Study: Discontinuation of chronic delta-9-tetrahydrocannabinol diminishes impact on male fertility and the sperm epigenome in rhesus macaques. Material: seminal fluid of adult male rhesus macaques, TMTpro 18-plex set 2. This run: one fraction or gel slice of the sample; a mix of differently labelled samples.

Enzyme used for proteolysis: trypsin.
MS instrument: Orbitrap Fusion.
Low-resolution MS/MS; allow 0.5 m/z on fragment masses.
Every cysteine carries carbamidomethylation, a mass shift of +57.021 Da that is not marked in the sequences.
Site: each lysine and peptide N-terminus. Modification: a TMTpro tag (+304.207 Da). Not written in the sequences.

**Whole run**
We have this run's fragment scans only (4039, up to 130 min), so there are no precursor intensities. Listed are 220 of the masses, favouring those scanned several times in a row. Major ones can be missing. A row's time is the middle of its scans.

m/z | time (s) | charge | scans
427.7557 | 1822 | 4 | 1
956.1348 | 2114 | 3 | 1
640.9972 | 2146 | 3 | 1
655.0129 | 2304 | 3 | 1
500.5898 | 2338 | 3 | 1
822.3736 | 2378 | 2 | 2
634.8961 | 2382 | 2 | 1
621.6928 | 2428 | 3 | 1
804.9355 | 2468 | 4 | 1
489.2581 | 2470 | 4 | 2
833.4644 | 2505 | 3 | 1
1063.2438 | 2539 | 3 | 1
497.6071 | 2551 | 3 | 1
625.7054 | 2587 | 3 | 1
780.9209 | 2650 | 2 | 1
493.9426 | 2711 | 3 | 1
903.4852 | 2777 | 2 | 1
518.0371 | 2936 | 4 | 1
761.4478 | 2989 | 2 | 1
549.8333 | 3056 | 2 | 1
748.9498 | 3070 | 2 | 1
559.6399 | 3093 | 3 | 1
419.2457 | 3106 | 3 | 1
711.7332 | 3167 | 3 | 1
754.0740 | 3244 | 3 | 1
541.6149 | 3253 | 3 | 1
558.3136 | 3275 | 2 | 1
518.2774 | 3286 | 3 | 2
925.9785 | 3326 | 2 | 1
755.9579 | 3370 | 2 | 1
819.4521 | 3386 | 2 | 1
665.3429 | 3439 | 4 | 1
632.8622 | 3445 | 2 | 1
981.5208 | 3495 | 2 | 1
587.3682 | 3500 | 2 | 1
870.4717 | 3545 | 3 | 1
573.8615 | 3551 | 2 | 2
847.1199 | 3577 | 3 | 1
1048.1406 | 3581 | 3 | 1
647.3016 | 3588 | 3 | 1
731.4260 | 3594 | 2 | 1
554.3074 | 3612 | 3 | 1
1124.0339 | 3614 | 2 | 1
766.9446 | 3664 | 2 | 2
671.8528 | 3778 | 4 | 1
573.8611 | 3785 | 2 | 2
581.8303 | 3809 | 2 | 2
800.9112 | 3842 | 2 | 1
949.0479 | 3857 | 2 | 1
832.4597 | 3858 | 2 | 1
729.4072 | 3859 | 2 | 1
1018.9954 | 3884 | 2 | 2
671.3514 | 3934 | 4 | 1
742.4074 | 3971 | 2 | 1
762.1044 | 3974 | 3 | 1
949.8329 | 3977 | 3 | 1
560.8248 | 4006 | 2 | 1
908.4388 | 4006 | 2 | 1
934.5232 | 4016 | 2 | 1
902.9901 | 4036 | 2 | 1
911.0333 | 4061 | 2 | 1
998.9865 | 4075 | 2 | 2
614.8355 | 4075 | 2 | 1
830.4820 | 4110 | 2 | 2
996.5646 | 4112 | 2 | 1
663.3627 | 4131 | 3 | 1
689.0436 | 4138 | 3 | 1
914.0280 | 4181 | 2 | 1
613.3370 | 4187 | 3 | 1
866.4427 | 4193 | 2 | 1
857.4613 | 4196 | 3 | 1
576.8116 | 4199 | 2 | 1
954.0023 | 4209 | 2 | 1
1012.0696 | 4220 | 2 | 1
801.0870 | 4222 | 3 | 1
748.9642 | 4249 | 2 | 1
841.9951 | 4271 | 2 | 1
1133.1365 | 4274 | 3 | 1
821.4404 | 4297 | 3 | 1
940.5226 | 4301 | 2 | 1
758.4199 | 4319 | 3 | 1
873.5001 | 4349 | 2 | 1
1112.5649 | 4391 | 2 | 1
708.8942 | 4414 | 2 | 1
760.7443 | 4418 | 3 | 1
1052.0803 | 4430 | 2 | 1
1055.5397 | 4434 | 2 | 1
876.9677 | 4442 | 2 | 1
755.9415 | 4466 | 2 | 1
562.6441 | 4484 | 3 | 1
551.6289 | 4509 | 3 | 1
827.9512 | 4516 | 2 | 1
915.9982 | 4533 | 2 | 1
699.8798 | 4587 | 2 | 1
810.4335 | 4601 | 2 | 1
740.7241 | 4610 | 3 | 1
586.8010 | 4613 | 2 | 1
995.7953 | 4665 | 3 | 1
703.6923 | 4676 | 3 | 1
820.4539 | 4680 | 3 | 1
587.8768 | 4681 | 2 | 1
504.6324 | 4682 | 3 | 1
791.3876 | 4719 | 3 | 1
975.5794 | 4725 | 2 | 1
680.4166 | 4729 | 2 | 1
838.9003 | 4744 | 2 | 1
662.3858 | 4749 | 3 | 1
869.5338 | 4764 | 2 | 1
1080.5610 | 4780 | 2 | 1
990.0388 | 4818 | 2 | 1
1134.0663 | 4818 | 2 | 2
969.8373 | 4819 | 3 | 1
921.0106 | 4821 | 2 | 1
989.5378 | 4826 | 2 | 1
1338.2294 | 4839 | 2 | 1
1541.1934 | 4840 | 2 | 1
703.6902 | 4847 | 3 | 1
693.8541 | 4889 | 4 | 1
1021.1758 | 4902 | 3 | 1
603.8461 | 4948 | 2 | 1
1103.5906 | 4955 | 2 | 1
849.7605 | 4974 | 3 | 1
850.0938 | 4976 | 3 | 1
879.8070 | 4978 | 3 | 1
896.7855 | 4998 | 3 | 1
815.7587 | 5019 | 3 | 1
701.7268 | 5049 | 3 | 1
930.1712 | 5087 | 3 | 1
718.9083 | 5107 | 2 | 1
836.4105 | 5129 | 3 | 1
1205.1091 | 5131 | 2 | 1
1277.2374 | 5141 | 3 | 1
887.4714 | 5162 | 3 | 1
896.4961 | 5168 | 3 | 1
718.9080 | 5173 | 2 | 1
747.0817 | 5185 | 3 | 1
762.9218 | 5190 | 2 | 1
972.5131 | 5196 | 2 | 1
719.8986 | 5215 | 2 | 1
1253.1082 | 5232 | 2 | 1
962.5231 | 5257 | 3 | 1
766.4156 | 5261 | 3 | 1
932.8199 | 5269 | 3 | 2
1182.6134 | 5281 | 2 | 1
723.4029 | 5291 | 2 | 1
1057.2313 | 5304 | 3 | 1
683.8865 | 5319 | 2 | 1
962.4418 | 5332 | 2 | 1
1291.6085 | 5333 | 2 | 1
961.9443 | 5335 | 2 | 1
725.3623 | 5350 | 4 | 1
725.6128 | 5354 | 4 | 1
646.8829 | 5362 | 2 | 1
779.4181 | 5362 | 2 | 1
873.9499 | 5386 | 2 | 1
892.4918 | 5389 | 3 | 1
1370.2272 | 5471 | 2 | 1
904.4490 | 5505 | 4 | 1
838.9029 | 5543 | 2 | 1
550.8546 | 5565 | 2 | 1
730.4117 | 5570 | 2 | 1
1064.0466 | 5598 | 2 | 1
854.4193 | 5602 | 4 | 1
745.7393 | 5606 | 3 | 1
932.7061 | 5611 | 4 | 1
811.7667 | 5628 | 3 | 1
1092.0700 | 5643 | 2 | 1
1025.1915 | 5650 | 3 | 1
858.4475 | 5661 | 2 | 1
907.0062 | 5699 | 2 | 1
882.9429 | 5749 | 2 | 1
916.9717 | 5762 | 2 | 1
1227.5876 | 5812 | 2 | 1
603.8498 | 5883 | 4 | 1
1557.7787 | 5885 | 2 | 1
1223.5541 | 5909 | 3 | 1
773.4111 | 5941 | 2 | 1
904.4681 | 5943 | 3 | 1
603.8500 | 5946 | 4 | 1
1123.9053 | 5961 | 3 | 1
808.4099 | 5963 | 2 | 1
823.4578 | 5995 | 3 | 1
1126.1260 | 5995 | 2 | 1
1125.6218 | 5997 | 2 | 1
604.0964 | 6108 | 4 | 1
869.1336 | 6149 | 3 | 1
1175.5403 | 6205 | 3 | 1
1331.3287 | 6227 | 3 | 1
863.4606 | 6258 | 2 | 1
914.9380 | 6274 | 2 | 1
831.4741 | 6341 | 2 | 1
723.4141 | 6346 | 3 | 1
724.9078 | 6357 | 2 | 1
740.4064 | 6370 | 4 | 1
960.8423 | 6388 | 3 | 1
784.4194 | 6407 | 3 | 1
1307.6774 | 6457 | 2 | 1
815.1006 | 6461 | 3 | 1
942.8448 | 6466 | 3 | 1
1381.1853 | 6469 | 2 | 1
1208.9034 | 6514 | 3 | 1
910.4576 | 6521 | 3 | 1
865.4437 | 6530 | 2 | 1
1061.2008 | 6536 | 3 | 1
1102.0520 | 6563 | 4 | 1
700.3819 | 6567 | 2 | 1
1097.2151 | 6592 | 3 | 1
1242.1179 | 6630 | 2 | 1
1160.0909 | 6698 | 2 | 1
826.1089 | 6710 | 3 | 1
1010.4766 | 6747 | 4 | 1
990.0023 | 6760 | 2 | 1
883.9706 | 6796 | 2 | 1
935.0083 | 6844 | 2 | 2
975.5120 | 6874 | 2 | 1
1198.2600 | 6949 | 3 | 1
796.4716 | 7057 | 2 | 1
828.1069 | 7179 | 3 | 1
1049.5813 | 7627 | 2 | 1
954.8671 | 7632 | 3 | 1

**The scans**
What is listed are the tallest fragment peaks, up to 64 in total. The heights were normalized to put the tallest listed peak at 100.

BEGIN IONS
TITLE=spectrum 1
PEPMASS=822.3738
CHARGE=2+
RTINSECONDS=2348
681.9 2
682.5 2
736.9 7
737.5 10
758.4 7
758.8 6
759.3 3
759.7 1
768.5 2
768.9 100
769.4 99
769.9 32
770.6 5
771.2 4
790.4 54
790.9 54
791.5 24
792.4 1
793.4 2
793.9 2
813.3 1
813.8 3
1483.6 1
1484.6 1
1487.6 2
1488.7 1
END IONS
Fragment matches: no ion series assigned
Leading candidate: CCM[Oxidation]GM[Oxidation]CGK (confidence 0.60)

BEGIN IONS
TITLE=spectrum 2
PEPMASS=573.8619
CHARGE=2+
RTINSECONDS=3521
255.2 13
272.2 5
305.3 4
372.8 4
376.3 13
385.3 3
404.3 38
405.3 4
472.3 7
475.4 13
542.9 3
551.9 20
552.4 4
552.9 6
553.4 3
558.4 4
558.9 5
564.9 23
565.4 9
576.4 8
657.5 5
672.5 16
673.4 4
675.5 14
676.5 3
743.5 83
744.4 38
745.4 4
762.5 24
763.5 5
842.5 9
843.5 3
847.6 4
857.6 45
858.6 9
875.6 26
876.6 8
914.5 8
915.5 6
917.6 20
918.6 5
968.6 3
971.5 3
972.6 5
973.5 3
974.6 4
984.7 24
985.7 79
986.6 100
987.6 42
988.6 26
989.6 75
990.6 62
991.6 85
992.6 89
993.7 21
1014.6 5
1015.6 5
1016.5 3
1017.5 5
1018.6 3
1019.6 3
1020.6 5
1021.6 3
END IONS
Fragment matches: 272.2 [y2+ +PR]; 385.3 [y3+ +L]; 472.3 [y4+ +S]; 672.5 [y6+ +TV]; 743.5 [y7+ +A]; 404.3 [b1+ +V]; 475.4 [b2+ +A]; 576.4 [b3+ +T]; 675.5 [b4+ +V]; 762.5 [b5+ +S]; 875.6 [b6+ +L]; 972.6 [b7+ +P]; 255.2 [y2-NH3+]; 558.4 [b3-H2O+]; 657.5 [b4-H2O+]; 857.6 [b6-H2O+]; 376.3 [a1+]; 847.6 [a6+]; 564.9 [parent-H2O++]; 405.3 [b1+ M+1]; 673.4 [y6+ M+1]; 676.5 [b4+ M+1]; 744.4 [y7+ M+1]; 763.5 [b5+ M+1]; 858.6 [b6-H2O+ M+1]; 876.6 [b6+ M+1]; 973.5 [b7+ M+1]
Leading candidate: VATVSLPR (confidence 0.99)

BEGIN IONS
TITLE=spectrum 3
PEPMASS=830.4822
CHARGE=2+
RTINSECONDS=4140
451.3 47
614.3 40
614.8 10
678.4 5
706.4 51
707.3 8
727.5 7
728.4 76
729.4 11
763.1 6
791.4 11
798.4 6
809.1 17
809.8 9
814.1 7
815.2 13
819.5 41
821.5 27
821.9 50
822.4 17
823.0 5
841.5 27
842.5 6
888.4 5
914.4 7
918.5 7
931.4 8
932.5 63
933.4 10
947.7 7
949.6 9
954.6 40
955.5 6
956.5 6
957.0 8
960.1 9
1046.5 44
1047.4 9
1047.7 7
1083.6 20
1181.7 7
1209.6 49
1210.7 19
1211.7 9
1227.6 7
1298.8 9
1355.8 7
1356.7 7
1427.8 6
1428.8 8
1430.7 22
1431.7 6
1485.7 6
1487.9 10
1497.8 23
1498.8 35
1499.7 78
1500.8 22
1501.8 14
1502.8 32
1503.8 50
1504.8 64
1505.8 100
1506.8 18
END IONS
Fragment matches: 451.3 [y1+ +K]; 614.3 [y2+ +Y]; 728.4 [y3+ +N]; 841.5 [y4+ +L]; 954.6 [y5+ +L]; 1083.6 [y6+ +E]; 1211.7 [y7+ +Q]; 1298.8 [y8+ +S]; 706.4 [b4+]; 819.5 [b5+ +L]; 932.5 [b6+ +L]; 1046.5 [b7+ +N]; 1209.6 [b8+ +Y]; 914.4 [b6-H2O+]; 678.4 [a4+]; 791.4 [a5+]; 1181.7 [a8+]; 821.9 [parent-H2O++]; 707.3 [b4+ M+1]; 729.4 [y3+ M+1]; 842.5 [y4+ M+1]; 933.4 [b6+ M+1]; 955.5 [y5+ M+1]; 1047.4 [b7+ M+1]; 1210.7 [b8+ M+1]
Leading candidate: GSQELLNYK (confidence 0.99)

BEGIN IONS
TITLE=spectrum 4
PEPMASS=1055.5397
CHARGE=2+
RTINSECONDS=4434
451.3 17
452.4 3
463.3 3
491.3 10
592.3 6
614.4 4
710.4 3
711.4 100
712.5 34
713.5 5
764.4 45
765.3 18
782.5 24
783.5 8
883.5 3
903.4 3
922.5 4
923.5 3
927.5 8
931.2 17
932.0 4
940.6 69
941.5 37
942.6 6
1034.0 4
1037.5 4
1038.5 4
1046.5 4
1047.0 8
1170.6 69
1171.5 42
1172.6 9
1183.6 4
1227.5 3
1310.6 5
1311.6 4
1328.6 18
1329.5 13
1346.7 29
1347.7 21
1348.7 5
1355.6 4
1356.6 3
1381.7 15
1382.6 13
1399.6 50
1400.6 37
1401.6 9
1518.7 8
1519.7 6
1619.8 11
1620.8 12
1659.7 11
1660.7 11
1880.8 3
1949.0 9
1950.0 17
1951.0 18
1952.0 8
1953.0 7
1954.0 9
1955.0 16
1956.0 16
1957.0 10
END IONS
Fragment matches: 451.3 [y1+ +K]; 614.4 [y2+ +Y]; 711.4 [y3+ +P]; 782.5 [y4+ +A]; 883.5 [y5+ +T]; 940.6 [y6+ +G]; 1183.6 [y8+ +QD]; 1346.7 [y9+ +Y]; 1518.7 [y11+ +GD]; 1619.8 [y12+ +T]; 491.3 [b1+ +W]; 592.3 [b2+ +T]; 764.4 [b4+ +GD]; 927.5 [b5+ +Y]; 1170.6 [b7+ +QD]; 1227.5 [b8+ +G]; 1328.6 [b9+ +T]; 1399.6 [b10+ +A]; 1659.7 [b12+ +PY]; 922.5 [y6-H2O+]; 1310.6 [b9-H2O+]; 1381.7 [b10-H2O+]; 463.3 [a1+]; 1046.5 [parent-H2O++]; 452.4 [y1+ M+1]; 712.5 [y3+ M+1]; 765.3 [b4+ M+1]; 783.5 [y4+ M+1]; 941.5 [y6+ M+1]; 1171.5 [b7+ M+1]; 1329.5 [b9+ M+1]; 1347.7 [y9+ M+1]; 1400.6 [b10+ M+1]; 1519.7 [y11+ M+1]; 1620.8 [y12+ M+1]; 1660.7 [b12+ M+1]
Leading candidate: WTGDYQDGTAPYK (confidence 0.99)

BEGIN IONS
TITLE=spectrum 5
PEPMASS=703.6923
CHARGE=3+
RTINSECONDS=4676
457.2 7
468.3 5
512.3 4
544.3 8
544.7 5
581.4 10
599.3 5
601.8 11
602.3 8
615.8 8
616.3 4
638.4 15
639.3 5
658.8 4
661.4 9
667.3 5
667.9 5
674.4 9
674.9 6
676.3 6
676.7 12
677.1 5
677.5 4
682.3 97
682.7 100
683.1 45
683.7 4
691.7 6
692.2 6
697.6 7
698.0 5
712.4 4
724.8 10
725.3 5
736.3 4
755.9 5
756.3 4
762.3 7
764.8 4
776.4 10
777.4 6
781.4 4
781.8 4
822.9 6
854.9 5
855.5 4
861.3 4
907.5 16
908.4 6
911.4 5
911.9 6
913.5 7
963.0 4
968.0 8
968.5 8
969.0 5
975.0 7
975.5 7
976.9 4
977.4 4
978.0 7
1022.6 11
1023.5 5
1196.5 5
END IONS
Fragment matches: 661.4 [y5+]; 776.4 [y6+ +D]; 913.5 [y7+ +H]; 544.3 [y9++ +SS]; 601.8 [y10++ +D]; 736.3 [y13++ +PGD]; 764.8 [y14++ +G]; 468.3 [b1+ +Y]; 581.4 [b2+ +L]; 638.4 [b3+ +G]; 907.5 [b6+ +PGD]; 1022.6 [b7+ +D]; 1196.5 [b9+ +SS]; 667.3 [b10++ +H]; 724.8 [b11++ +D]; 781.4 [b12++ +L]; 854.9 [b13++ +M[Oxidation]]; 911.4 [b14++ +L]; 968.0 [b15++ +L]; 639.3 [b3+ M+1]; 777.4 [y6+ M+1]; 908.4 [b6+ M+1]; 1023.5 [b7+ M+1]
Leading candidate: YLGPGDDSSHDLM[Oxidation]LLR (confidence 0.99)

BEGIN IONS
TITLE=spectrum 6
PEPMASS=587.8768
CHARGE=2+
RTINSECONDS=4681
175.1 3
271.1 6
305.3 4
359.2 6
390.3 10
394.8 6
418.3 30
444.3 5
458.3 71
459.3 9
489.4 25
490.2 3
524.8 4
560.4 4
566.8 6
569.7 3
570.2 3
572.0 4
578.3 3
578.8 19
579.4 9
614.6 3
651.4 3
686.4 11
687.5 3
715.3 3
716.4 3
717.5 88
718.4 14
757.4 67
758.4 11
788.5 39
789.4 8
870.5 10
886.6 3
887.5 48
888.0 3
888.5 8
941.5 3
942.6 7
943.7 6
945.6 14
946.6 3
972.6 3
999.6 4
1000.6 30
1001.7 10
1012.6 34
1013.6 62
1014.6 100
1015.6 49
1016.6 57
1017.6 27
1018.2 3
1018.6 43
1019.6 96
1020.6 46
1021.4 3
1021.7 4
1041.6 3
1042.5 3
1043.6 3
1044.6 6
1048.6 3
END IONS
Fragment matches: 175.1 [y1+ +R]; 458.3 [y4+ +AVL]; 686.4 [y6+ +VE]; 757.4 [y7+ +A]; 418.3 [b1+ +L]; 489.4 [b2+ +A]; 717.5 [b4+ +VE]; 788.5 [b5+ +A]; 887.5 [b6+ +V]; 1000.6 [b7+ +L]; 271.1 [y2-NH3+]; 870.5 [b6-NH3+]; 390.3 [a1+]; 560.4 [a3+]; 578.8 [parent-H2O++]; 459.3 [y4+ M+1]; 490.2 [b2+ M+1]; 687.5 [y6+ M+1]; 718.4 [b4+ M+1]; 758.4 [y7+ M+1]; 789.4 [b5+ M+1]; 1001.7 [b7+ M+1]
Leading candidate: LAVEAVLR (confidence 0.99)

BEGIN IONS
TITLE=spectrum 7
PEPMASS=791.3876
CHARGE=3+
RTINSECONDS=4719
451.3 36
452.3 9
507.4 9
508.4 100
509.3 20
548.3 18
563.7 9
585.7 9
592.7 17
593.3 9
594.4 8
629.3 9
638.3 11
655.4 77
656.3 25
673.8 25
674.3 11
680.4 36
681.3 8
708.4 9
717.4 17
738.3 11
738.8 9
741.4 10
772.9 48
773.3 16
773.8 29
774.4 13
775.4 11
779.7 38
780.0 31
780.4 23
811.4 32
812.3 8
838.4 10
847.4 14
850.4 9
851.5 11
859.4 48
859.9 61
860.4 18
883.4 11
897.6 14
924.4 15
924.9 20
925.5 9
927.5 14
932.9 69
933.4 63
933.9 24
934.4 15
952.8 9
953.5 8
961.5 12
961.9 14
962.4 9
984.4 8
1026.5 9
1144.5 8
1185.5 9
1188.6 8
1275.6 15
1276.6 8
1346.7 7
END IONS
Fragment matches: 451.3 [y1+ +K]; 508.4 [y2+ +G]; 655.4 [y3+ +F]; 897.6 [y5+ +NQ]; 1026.5 [y6+ +E]; 883.4 [b6+]; 984.4 [b7+ +T]; 1144.5 [b8+ +C]; 1275.6 [b9+ +M]; 1346.7 [b10+ +A]; 673.8 [b10++]; 738.3 [b11++ +E]; 859.4 [b13++ +NQ]; 932.9 [b14++ +F]; 961.5 [b15++ +G]; 850.4 [b13-H2O++]; 638.3 [b9++ or y3-NH3+]; 452.3 [y1+ M+1]; 509.3 [y2+ M+1]; 656.3 [y3+ M+1]; 1276.6 [b9+ M+1]
Leading candidate: ADAGTYTCMAENQFGK (confidence 0.99)

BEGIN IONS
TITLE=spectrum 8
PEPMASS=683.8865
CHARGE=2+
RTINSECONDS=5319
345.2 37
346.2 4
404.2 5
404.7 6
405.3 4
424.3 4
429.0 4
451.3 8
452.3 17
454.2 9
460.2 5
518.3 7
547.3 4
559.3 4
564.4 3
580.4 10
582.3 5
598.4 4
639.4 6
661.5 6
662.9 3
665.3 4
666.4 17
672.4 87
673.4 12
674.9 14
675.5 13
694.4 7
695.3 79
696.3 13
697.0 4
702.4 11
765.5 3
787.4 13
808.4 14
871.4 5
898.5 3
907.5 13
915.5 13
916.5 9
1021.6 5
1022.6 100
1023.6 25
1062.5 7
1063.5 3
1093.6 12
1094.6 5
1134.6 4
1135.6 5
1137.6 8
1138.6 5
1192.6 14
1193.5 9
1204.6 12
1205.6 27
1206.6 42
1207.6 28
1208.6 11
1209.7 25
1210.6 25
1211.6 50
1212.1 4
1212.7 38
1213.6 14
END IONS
Fragment matches: 345.2 [y3+ +AVR]; 460.2 [y4+ +D]; 559.3 [y5+ +V]; 672.4 [y6+ +L]; 787.4 [y7+ +D]; 915.5 [y8+ +Q]; 452.3 [b1+ +F]; 580.4 [b2+ +Q]; 695.3 [b3+ +D]; 808.4 [b4+ +L]; 907.5 [b5+ +V]; 1022.6 [b6+ +D]; 1093.6 [b7+ +A]; 1192.6 [b8+ +V]; 898.5 [y8-NH3+]; 424.3 [a1+]; 674.9 [parent-H2O++]; 673.4 [y6+ M+1]; 696.3 [b3+ M+1]; 916.5 [y8+ M+1]; 1023.6 [b6+ M+1]; 1094.6 [b7+ M+1]; 1193.5 [b8+ M+1]
Leading candidate: FQDLVDAVR (confidence 0.99)

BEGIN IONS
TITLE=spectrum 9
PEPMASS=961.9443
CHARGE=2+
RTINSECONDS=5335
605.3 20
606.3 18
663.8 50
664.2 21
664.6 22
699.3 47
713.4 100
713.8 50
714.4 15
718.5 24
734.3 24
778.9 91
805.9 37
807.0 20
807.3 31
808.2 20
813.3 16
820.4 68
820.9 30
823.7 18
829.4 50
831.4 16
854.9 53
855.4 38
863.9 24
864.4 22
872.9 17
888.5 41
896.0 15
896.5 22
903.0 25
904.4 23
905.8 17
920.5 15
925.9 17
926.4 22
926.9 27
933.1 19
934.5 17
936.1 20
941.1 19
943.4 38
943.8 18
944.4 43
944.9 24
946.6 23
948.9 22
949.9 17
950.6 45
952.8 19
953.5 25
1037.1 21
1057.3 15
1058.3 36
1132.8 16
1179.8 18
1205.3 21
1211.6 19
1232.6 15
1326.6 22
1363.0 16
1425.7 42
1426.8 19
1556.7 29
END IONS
Fragment matches: 1205.3 [y10+]; 605.3 [b2+ +YH]; 718.5 [b3+ +L]; 888.5 [b5+ +GL]; 1211.6 [b7+ +CY]; 1326.6 [b8+ +D]; 663.8 [b8++]; 1425.7 [b9+ +V]; 713.4 [b9++]; 1556.7 [b10+ +M]; 778.9 [b10++]; 829.4 [b11++ +T]; 952.8 [parent-H2O++]; 1426.8 [b9+ M+1]
Leading candidate: YHLGLCYDVMTSC (confidence 0.99)

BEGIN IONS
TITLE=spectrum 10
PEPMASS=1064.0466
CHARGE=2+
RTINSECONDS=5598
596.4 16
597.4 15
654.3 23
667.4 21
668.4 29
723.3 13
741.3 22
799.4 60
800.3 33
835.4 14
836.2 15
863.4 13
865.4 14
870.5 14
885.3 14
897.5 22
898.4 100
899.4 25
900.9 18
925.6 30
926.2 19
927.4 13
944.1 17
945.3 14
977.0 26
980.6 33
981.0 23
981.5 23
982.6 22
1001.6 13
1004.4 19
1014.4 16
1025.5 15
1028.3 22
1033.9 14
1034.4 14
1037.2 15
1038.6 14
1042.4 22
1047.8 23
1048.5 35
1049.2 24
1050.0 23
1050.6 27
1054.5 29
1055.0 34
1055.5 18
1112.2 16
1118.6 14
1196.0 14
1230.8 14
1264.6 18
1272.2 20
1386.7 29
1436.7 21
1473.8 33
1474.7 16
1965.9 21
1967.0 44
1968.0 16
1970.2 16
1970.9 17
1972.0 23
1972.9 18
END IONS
Fragment matches: 863.4 [y7+]; 1047.8 [y9+ +AL]; 1386.7 [y12+ +PEI]; 1473.8 [y13+ +S]; 654.3 [b3+ +GYE]; 741.3 [b4+ +S]; 1264.6 [b9+]; 723.3 [b4-H2O+]; 1055.0 [parent-H2O++]; 1474.7 [y13+ M+1]
Leading candidate: GYESPEIALNCGIMLR (confidence 0.90)

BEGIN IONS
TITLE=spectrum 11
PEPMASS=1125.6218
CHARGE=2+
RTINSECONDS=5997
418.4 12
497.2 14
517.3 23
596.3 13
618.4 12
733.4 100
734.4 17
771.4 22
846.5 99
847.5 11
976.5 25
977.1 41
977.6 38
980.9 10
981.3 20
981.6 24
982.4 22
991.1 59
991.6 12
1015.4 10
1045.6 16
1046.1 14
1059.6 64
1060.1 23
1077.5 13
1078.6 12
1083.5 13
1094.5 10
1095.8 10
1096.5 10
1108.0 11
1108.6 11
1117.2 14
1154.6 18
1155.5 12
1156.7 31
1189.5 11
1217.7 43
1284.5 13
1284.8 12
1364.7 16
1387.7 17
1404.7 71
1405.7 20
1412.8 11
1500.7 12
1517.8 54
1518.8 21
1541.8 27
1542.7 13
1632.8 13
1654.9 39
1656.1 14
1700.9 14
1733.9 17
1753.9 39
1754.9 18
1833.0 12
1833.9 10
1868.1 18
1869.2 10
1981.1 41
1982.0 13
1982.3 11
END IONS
Fragment matches: 497.2 [y4+]; 596.3 [y5+ +V]; 1094.5 [y9+]; 1404.7 [y12+ +PNV]; 1517.8 [y13+ +L]; 1632.8 [y14+ +D]; 1733.9 [y15+ +T]; 1833.0 [y16+ +V]; 418.4 [b1+ +L]; 517.3 [b2+ +V]; 618.4 [b3+ +T]; 733.4 [b4+ +D]; 846.5 [b5+ +L]; 1156.7 [b8+ +PNV]; 1284.8 [b9+ +Q]; 1412.8 [b10+ +Q]; 1541.8 [b11+ +E]; 1654.9 [b12+ +I]; 1753.9 [b13+ +V]; 1868.1 [b14+ +N]; 1981.1 [b15+ +I]; 1059.6 [b16++ +H]; 1077.5 [y9-NH3+]; 1387.7 [y12-NH3+]; 1500.7 [y13-NH3+]; 734.4 [b4+ M+1]; 847.5 [b5+ M+1]; 1405.7 [y12+ M+1]; 1518.8 [y13+ M+1]; 1542.7 [b11+ M+1]; 1656.1 [b12+ M+1]; 1754.9 [b13+ M+1]; 1833.9 [y16+ M+1]; 1869.2 [b14+ M+1]; 1982.0 [b15+ M+1]
Leading candidate: LVTDLPNVQQEIVNIHN (confidence 0.99)

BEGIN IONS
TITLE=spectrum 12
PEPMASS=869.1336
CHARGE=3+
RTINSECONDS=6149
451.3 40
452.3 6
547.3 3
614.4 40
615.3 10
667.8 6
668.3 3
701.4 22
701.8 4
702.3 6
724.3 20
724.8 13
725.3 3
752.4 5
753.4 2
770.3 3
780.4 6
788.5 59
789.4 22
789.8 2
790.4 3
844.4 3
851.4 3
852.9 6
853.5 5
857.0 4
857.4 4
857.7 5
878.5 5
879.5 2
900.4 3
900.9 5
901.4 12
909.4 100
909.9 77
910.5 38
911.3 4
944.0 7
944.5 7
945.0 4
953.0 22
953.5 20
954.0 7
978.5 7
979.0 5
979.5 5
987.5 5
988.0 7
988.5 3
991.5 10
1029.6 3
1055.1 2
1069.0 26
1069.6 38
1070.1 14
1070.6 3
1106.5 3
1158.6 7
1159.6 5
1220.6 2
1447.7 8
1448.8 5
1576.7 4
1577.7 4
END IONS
Fragment matches: 451.3 [y1+ +K]; 614.4 [y2+ +Y]; 701.4 [y3+ +S]; 788.5 [y4+ +S]; 901.4 [y5+ +I]; 1029.6 [y6+ +Q]; 1158.6 [y7+ +E]; 547.3 [b2+ +EL]; 878.5 [b5+ +TTE]; 991.5 [b6+ +I]; 1106.5 [b7+ +D]; 1220.6 [b8+ +N]; 667.8 [b9++ +N]; 1447.7 [b10+ +I]; 724.3 [b10++]; 1576.7 [b11+ +E]; 852.9 [b12++ +Q]; 909.4 [b13++ +I]; 953.0 [b14++ +S]; 770.3 [y4-H2O+]; 900.4 [b13-H2O++]; 944.0 [b14-H2O++]; 987.5 [b15-H2O++]; 1069.0 [b16-H2O++]; 452.3 [y1+ M+1]; 615.3 [y2+ M+1]; 789.4 [y4+ M+1]; 879.5 [b5+ M+1]; 1159.6 [y7+ M+1]; 1448.8 [b10+ M+1]; 1577.7 [b11+ M+1]
Leading candidate: ELTTEIDNNIEQISSYK (confidence 0.99)

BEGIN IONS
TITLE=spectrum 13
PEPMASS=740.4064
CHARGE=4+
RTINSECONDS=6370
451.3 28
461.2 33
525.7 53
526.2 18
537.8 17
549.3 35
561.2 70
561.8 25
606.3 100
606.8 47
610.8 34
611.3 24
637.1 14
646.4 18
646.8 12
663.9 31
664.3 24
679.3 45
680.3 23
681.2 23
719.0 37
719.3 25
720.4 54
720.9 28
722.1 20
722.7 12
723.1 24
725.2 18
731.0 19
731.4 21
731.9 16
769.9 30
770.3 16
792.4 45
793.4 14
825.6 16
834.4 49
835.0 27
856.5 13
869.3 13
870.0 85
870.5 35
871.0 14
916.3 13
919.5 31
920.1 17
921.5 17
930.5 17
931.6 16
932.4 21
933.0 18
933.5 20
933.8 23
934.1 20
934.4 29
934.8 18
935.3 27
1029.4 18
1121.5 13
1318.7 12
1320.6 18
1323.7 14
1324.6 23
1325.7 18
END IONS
Fragment matches: 451.3 [y1+ +K]; 537.8 [y6++]; 606.3 [y7++ +H]; 663.9 [y8++ +D]; 720.4 [y9++ +L]; 769.9 [y10++ +V]; 834.4 [y11++ +E]; 870.0 [y12++ +A]; 919.5 [y13++ +V]; 679.3 [b4+]; 792.4 [b5+ +L]; 921.5 [b6+ +E]; 1121.5 [b8+ +EA]; 646.4 [b10++ +VA]; 934.1 [b15-H2O++]; 561.2 [y2-H2O+ or b8++]; 680.3 [b4+ M+1]; 793.4 [b5+ M+1]
Leading candidate: SDTALEEAVAEVLDHRPIEQK (confidence 0.99)

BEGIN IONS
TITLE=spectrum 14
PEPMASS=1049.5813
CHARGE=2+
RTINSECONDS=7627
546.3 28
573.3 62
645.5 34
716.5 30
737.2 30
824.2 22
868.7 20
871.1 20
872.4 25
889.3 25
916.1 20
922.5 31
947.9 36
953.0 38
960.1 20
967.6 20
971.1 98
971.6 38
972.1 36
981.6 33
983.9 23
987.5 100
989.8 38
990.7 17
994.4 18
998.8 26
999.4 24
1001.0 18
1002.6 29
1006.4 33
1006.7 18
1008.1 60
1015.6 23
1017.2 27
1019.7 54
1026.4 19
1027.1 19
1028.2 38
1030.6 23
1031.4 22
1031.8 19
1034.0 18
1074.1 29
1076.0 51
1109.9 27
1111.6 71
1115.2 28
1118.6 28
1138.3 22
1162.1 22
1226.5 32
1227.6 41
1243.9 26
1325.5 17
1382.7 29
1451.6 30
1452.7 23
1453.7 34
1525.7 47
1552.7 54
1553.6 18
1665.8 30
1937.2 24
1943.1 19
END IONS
Fragment matches: 573.3 [y5+]; 1111.6 [y9+]; 1226.5 [y10+ +N[Deamidated]]; 1325.5 [y11+ +V]; 1382.7 [y12+ +G]; 1453.7 [y13+ +A]; 1552.7 [y14+ +V]; 1665.8 [y15+ +I]; 546.3 [b2+ +QI]; 645.5 [b3+ +V]; 716.5 [b4+ +A]; 872.4 [b6+ +GV]; 987.5 [b7+ +N[Deamidated]]; 1525.7 [b11+]; 1553.6 [y14+ M+1]
Leading candidate: QIVAGVN[Deamidated]YFLDVELGR (confidence 0.99)

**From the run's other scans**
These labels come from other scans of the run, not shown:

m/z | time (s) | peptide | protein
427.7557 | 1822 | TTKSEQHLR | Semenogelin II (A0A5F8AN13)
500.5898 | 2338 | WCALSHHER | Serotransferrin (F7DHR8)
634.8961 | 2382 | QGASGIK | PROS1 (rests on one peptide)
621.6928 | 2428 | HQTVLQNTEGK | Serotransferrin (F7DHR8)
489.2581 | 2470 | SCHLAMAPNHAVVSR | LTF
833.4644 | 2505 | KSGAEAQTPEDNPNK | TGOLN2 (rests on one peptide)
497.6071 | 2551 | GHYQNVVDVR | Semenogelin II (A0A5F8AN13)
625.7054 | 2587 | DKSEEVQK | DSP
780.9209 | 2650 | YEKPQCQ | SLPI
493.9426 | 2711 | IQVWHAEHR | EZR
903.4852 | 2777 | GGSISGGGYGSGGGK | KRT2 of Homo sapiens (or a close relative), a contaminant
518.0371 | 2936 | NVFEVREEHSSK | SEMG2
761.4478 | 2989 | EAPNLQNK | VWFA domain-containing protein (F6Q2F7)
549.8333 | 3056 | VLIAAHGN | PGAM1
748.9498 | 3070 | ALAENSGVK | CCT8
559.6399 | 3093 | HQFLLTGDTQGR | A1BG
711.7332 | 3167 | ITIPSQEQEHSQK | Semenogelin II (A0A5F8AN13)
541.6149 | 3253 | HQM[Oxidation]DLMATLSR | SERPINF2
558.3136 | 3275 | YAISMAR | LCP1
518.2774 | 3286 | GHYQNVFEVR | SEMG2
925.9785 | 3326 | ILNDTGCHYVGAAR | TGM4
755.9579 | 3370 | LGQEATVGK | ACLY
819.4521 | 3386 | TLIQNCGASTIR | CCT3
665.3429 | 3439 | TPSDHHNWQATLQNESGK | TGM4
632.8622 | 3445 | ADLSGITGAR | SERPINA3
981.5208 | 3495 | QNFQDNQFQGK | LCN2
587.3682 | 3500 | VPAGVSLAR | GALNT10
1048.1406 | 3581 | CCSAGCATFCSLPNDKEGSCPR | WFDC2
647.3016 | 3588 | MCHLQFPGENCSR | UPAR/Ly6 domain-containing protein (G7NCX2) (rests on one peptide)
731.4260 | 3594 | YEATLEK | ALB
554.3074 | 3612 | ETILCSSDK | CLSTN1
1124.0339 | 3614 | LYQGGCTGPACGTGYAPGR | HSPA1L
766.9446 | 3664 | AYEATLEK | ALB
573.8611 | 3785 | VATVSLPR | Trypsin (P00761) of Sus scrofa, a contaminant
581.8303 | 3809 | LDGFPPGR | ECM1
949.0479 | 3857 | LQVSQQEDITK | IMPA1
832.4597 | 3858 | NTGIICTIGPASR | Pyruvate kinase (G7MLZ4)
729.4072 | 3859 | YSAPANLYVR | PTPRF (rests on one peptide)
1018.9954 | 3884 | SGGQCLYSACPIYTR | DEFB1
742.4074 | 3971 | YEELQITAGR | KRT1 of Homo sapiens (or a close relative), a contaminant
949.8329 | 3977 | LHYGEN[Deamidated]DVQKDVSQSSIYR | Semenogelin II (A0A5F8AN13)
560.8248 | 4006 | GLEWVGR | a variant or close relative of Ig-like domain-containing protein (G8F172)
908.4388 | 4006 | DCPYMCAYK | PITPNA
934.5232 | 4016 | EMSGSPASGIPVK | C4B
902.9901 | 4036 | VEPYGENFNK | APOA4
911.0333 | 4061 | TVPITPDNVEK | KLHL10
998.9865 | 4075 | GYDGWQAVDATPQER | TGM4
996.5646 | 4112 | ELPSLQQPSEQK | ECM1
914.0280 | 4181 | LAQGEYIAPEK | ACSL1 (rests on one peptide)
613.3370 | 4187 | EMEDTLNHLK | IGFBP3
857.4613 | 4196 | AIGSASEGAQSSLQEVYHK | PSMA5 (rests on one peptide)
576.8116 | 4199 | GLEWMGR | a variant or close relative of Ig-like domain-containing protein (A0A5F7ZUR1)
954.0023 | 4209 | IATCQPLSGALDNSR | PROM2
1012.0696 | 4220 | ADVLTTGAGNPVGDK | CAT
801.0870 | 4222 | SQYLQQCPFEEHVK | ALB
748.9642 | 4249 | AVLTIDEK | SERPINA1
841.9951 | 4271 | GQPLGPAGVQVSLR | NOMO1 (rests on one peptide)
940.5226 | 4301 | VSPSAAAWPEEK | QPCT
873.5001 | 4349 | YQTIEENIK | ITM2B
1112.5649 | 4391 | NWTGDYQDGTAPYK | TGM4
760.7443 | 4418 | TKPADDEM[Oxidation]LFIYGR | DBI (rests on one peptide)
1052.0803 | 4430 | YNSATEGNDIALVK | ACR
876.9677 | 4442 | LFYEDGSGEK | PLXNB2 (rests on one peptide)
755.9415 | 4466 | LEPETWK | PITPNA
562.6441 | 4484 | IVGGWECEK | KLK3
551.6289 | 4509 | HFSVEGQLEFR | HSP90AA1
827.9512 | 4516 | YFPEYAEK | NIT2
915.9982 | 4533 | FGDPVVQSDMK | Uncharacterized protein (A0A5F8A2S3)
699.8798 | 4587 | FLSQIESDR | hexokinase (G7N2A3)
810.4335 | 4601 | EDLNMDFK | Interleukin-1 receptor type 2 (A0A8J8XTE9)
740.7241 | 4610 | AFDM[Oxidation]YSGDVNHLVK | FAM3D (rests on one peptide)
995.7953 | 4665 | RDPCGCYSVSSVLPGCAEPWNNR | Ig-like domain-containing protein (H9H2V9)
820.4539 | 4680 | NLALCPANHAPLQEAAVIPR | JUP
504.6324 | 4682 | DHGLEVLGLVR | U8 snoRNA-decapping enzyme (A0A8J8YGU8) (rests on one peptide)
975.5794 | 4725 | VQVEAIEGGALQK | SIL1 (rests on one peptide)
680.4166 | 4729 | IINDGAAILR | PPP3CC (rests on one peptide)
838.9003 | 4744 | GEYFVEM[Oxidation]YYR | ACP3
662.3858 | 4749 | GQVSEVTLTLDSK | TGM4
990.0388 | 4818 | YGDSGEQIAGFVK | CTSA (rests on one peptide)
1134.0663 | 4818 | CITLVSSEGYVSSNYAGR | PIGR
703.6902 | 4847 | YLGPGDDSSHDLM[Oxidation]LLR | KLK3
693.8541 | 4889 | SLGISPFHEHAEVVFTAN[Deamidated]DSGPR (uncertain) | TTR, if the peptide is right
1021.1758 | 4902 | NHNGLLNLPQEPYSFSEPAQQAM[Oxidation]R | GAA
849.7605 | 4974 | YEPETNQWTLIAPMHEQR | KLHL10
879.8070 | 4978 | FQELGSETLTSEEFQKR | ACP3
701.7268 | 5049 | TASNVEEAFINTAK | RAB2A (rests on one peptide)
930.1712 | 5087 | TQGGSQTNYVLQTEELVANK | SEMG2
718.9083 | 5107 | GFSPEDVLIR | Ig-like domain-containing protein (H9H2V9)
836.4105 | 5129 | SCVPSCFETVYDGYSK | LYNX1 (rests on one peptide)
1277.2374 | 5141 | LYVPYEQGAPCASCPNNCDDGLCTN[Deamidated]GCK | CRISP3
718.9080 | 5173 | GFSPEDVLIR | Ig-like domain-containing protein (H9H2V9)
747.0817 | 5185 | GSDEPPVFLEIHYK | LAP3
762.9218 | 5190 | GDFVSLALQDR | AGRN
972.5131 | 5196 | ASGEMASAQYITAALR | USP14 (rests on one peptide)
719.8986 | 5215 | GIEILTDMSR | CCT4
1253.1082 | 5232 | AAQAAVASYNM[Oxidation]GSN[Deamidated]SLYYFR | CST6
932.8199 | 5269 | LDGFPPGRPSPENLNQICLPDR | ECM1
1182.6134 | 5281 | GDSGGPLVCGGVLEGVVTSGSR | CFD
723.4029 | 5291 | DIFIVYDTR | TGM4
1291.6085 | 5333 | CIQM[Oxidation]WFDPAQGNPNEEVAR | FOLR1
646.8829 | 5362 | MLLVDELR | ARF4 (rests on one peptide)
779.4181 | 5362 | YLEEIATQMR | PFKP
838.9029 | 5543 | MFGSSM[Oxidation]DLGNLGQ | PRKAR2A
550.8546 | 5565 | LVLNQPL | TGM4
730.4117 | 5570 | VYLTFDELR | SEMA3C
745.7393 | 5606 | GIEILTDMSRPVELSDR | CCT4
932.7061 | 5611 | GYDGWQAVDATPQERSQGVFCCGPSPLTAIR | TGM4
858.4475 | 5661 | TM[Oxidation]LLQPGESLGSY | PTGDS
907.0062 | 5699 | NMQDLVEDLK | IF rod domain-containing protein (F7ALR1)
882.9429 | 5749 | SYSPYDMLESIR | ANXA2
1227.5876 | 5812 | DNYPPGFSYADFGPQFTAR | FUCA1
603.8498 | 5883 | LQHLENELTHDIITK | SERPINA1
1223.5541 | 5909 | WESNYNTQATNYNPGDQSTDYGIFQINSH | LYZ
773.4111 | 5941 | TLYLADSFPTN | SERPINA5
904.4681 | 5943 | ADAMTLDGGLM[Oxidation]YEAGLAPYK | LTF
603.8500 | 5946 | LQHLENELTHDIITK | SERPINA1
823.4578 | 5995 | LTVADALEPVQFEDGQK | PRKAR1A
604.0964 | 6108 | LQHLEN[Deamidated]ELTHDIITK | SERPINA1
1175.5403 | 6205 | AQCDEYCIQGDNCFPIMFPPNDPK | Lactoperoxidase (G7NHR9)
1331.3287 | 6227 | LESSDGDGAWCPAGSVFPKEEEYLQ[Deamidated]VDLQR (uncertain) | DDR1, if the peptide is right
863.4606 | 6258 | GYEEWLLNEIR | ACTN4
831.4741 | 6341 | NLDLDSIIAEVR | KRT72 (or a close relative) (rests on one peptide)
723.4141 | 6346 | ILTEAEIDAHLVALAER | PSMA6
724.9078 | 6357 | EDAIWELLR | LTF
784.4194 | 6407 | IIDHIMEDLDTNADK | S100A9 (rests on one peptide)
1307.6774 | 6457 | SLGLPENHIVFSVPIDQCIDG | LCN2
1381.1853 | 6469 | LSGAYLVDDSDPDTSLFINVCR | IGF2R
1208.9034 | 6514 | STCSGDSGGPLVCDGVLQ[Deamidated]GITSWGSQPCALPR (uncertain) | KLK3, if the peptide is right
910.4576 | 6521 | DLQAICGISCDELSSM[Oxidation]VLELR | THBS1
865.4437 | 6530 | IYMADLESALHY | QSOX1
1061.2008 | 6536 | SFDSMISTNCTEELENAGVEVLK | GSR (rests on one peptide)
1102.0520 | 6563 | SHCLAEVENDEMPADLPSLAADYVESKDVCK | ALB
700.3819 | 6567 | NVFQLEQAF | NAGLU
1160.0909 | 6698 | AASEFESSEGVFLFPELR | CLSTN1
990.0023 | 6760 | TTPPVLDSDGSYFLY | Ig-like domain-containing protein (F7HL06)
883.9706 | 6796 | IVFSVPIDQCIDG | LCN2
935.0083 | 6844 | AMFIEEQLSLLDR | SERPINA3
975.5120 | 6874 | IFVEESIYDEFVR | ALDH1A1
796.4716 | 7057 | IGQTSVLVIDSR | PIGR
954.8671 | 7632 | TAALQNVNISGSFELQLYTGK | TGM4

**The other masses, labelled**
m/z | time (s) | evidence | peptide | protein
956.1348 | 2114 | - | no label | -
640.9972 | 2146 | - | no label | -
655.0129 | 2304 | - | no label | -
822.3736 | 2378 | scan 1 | CCM[Oxidation]GM[Oxidation]CGK (uncertain) | SLPI, if the peptide is right
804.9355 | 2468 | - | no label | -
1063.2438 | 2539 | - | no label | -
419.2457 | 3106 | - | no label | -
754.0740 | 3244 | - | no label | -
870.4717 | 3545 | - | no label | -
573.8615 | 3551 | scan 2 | VATVSLPR | Trypsin (P00761) of Sus scrofa, a contaminant
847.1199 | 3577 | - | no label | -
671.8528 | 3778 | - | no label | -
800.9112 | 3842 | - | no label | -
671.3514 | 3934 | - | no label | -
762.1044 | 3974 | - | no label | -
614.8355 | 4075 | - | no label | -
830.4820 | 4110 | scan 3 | GSQELLNYK | Semenogelin II (A0A5F8AN13)
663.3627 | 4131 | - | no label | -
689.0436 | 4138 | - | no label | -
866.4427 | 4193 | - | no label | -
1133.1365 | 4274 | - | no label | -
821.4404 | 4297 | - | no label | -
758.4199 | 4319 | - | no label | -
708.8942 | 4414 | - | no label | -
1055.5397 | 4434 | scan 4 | WTGDYQDGTAPYK | TGM4
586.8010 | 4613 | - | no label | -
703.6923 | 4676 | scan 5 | YLGPGDDSSHDLM[Oxidation]LLR | KLK3
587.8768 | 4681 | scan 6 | LAVEAVLR | CCT2
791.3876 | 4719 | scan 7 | ADAGTYTCMAENQFGK | CNTN3
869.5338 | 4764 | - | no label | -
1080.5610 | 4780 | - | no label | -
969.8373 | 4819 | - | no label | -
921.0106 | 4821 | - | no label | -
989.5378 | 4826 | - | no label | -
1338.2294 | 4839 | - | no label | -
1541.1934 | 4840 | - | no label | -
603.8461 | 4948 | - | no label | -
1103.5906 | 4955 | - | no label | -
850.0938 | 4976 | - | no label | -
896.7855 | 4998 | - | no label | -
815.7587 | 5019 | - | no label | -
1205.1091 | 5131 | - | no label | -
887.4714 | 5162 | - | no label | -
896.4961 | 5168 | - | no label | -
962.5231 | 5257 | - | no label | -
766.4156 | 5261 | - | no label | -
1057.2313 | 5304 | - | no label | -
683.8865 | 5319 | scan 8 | FQDLVDAVR | THBS1
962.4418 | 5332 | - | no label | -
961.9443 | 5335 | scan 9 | YHLGLCYDVMTSC | PATE2
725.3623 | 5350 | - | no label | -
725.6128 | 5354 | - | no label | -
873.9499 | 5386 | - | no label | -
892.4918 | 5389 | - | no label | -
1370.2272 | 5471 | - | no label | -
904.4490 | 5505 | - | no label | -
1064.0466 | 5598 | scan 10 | GYESPEIALNCGIMLR | CAB39
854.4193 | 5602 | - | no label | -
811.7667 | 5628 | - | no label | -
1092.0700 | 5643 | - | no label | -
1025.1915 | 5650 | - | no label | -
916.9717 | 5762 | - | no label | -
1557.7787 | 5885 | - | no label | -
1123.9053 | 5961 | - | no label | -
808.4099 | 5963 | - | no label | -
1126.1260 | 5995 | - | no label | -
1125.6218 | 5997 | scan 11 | LVTDLPNVQQEIVNIHN | CRISP1
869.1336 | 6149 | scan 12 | ELTTEIDNNIEQISSYK | KRT10 of Homo sapiens (or a close relative), a contaminant
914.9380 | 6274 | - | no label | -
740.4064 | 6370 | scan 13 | SDTALEEAVAEVLDHRPIEQK | PRUNE1
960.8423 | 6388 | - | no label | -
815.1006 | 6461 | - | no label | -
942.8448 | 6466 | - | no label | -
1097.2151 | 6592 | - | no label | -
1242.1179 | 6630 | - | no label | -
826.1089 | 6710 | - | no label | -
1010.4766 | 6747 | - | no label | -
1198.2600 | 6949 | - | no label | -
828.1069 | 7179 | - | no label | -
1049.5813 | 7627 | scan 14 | QIVAGVN[Deamidated]YFLDVELGR | CST3

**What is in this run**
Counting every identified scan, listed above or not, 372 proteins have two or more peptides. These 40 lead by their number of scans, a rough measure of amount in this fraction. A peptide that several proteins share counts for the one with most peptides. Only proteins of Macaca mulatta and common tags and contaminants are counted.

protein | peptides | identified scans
Protein-glutamine gamma-glutamyltransferase 4 (TGM4, A0A5F8AHV0) | 61 | 183
Albumin (ALB, Q28522) | 61 | 176
Semenogelin II (A0A5F8AN13) | 68 | 123
Extracellular matrix protein 1 (ECM1, A0A5K1UPK1) | 34 | 72
Semenogelin-2 (SEMG2, Q95196) | 33 | 57
Serpin family A member 5 (SERPINA5, A0A5F8AF89) | 18 | 44
acid phosphatase (ACP3, F7FVP6) | 10 | 41
Glutathione hydrolase (LOC700936, A0A5F7ZVA7) | 11 | 37
WAP four-disulfide core domain protein 5 (SLPI, A0A5F7ZQ54) | 17 | 36
Complement C3 (C3, H9EXI6) | 26 | 35
Lactotransferrin (LTF, F7BYZ5) | 19 | 34
Alpha-1-antitrypsin (SERPINA1, F6U0C8) | 15 | 33
Serpin family A member 3 (SERPINA3, F6SL92) | 15 | 32
Clusterin (CLU, A0A5F7ZJ02) | 13 | 32
Serine peptidase inhibitor, Kunitz type 4 (SPINT4, F7E004) | 5 | 32
IGHG1*03 (IGHG1, A0AA48P936) | 9 | 26
Prostate-specific antigen (KLK3, P33619) | 12 | 25
Prostaglandin-H2 D-isomerase (PTGDS, F7EEW0) | 13 | 24
Lipocalin 2 (LCN2, H9H4D4) | 12 | 24
Ig-like domain-containing protein (F7HL06) | 16 | 22
Complement factor H (CFH, H9H3P6) | 18 | 21
Serotransferrin (TF, F7DHR8) | 18 | 20
Cystatin-C (CST3, O19092) | 12 | 20
Keratin, type II cytoskeletal 2 epidermal (KRT2, P35908, Homo sapiens), a common contaminant | 12 | 20
NPC intracellular cholesterol transporter 2 (NPC2, I0FNJ1) | 8 | 19
Lysozyme C (LYZ, P30201) | 14 | 18
Beta-hexosaminidase (HEXB, A0A5F7ZGX4) | 12 | 17
Polymeric immunoglobulin receptor (PIGR, F6WY82) | 8 | 17
Complement C4-B preproprotein (C4B, H9YW54) | 16 | 16
Cation-independent mannose-6-phosphate receptor (IGF2R, F6RDI1) | 15 | 15
Keratin, type II cytoskeletal 1 (KRT1, P04264, Homo sapiens), a common contaminant | 12 | 15
Sialate O-acetylesterase (EGK_07044, G7NCV8) | 12 | 14
Phosphoglycerate kinase (PGK2, F7H0D2) | 12 | 14
Hemopexin (EGK_06541, G7NE15) | 8 | 14
Cysteine-rich secretory protein 1 (CRISP1, Q9XSD3) | 9 | 13
Ig-like domain-containing protein (H9H2V9) | 8 | 13
Cystatin E/M (CST6, A0A5F8AIP9) | 5 | 13
Keratin, type I cytoskeletal 10 (KRT10, P13645, Homo sapiens), a common contaminant | 11 | 12
Ig-like domain-containing protein (EGK_21453, G8F172) | 10 | 12
Lactoperoxidase (EGK_08576, G7NHR9) | 8 | 12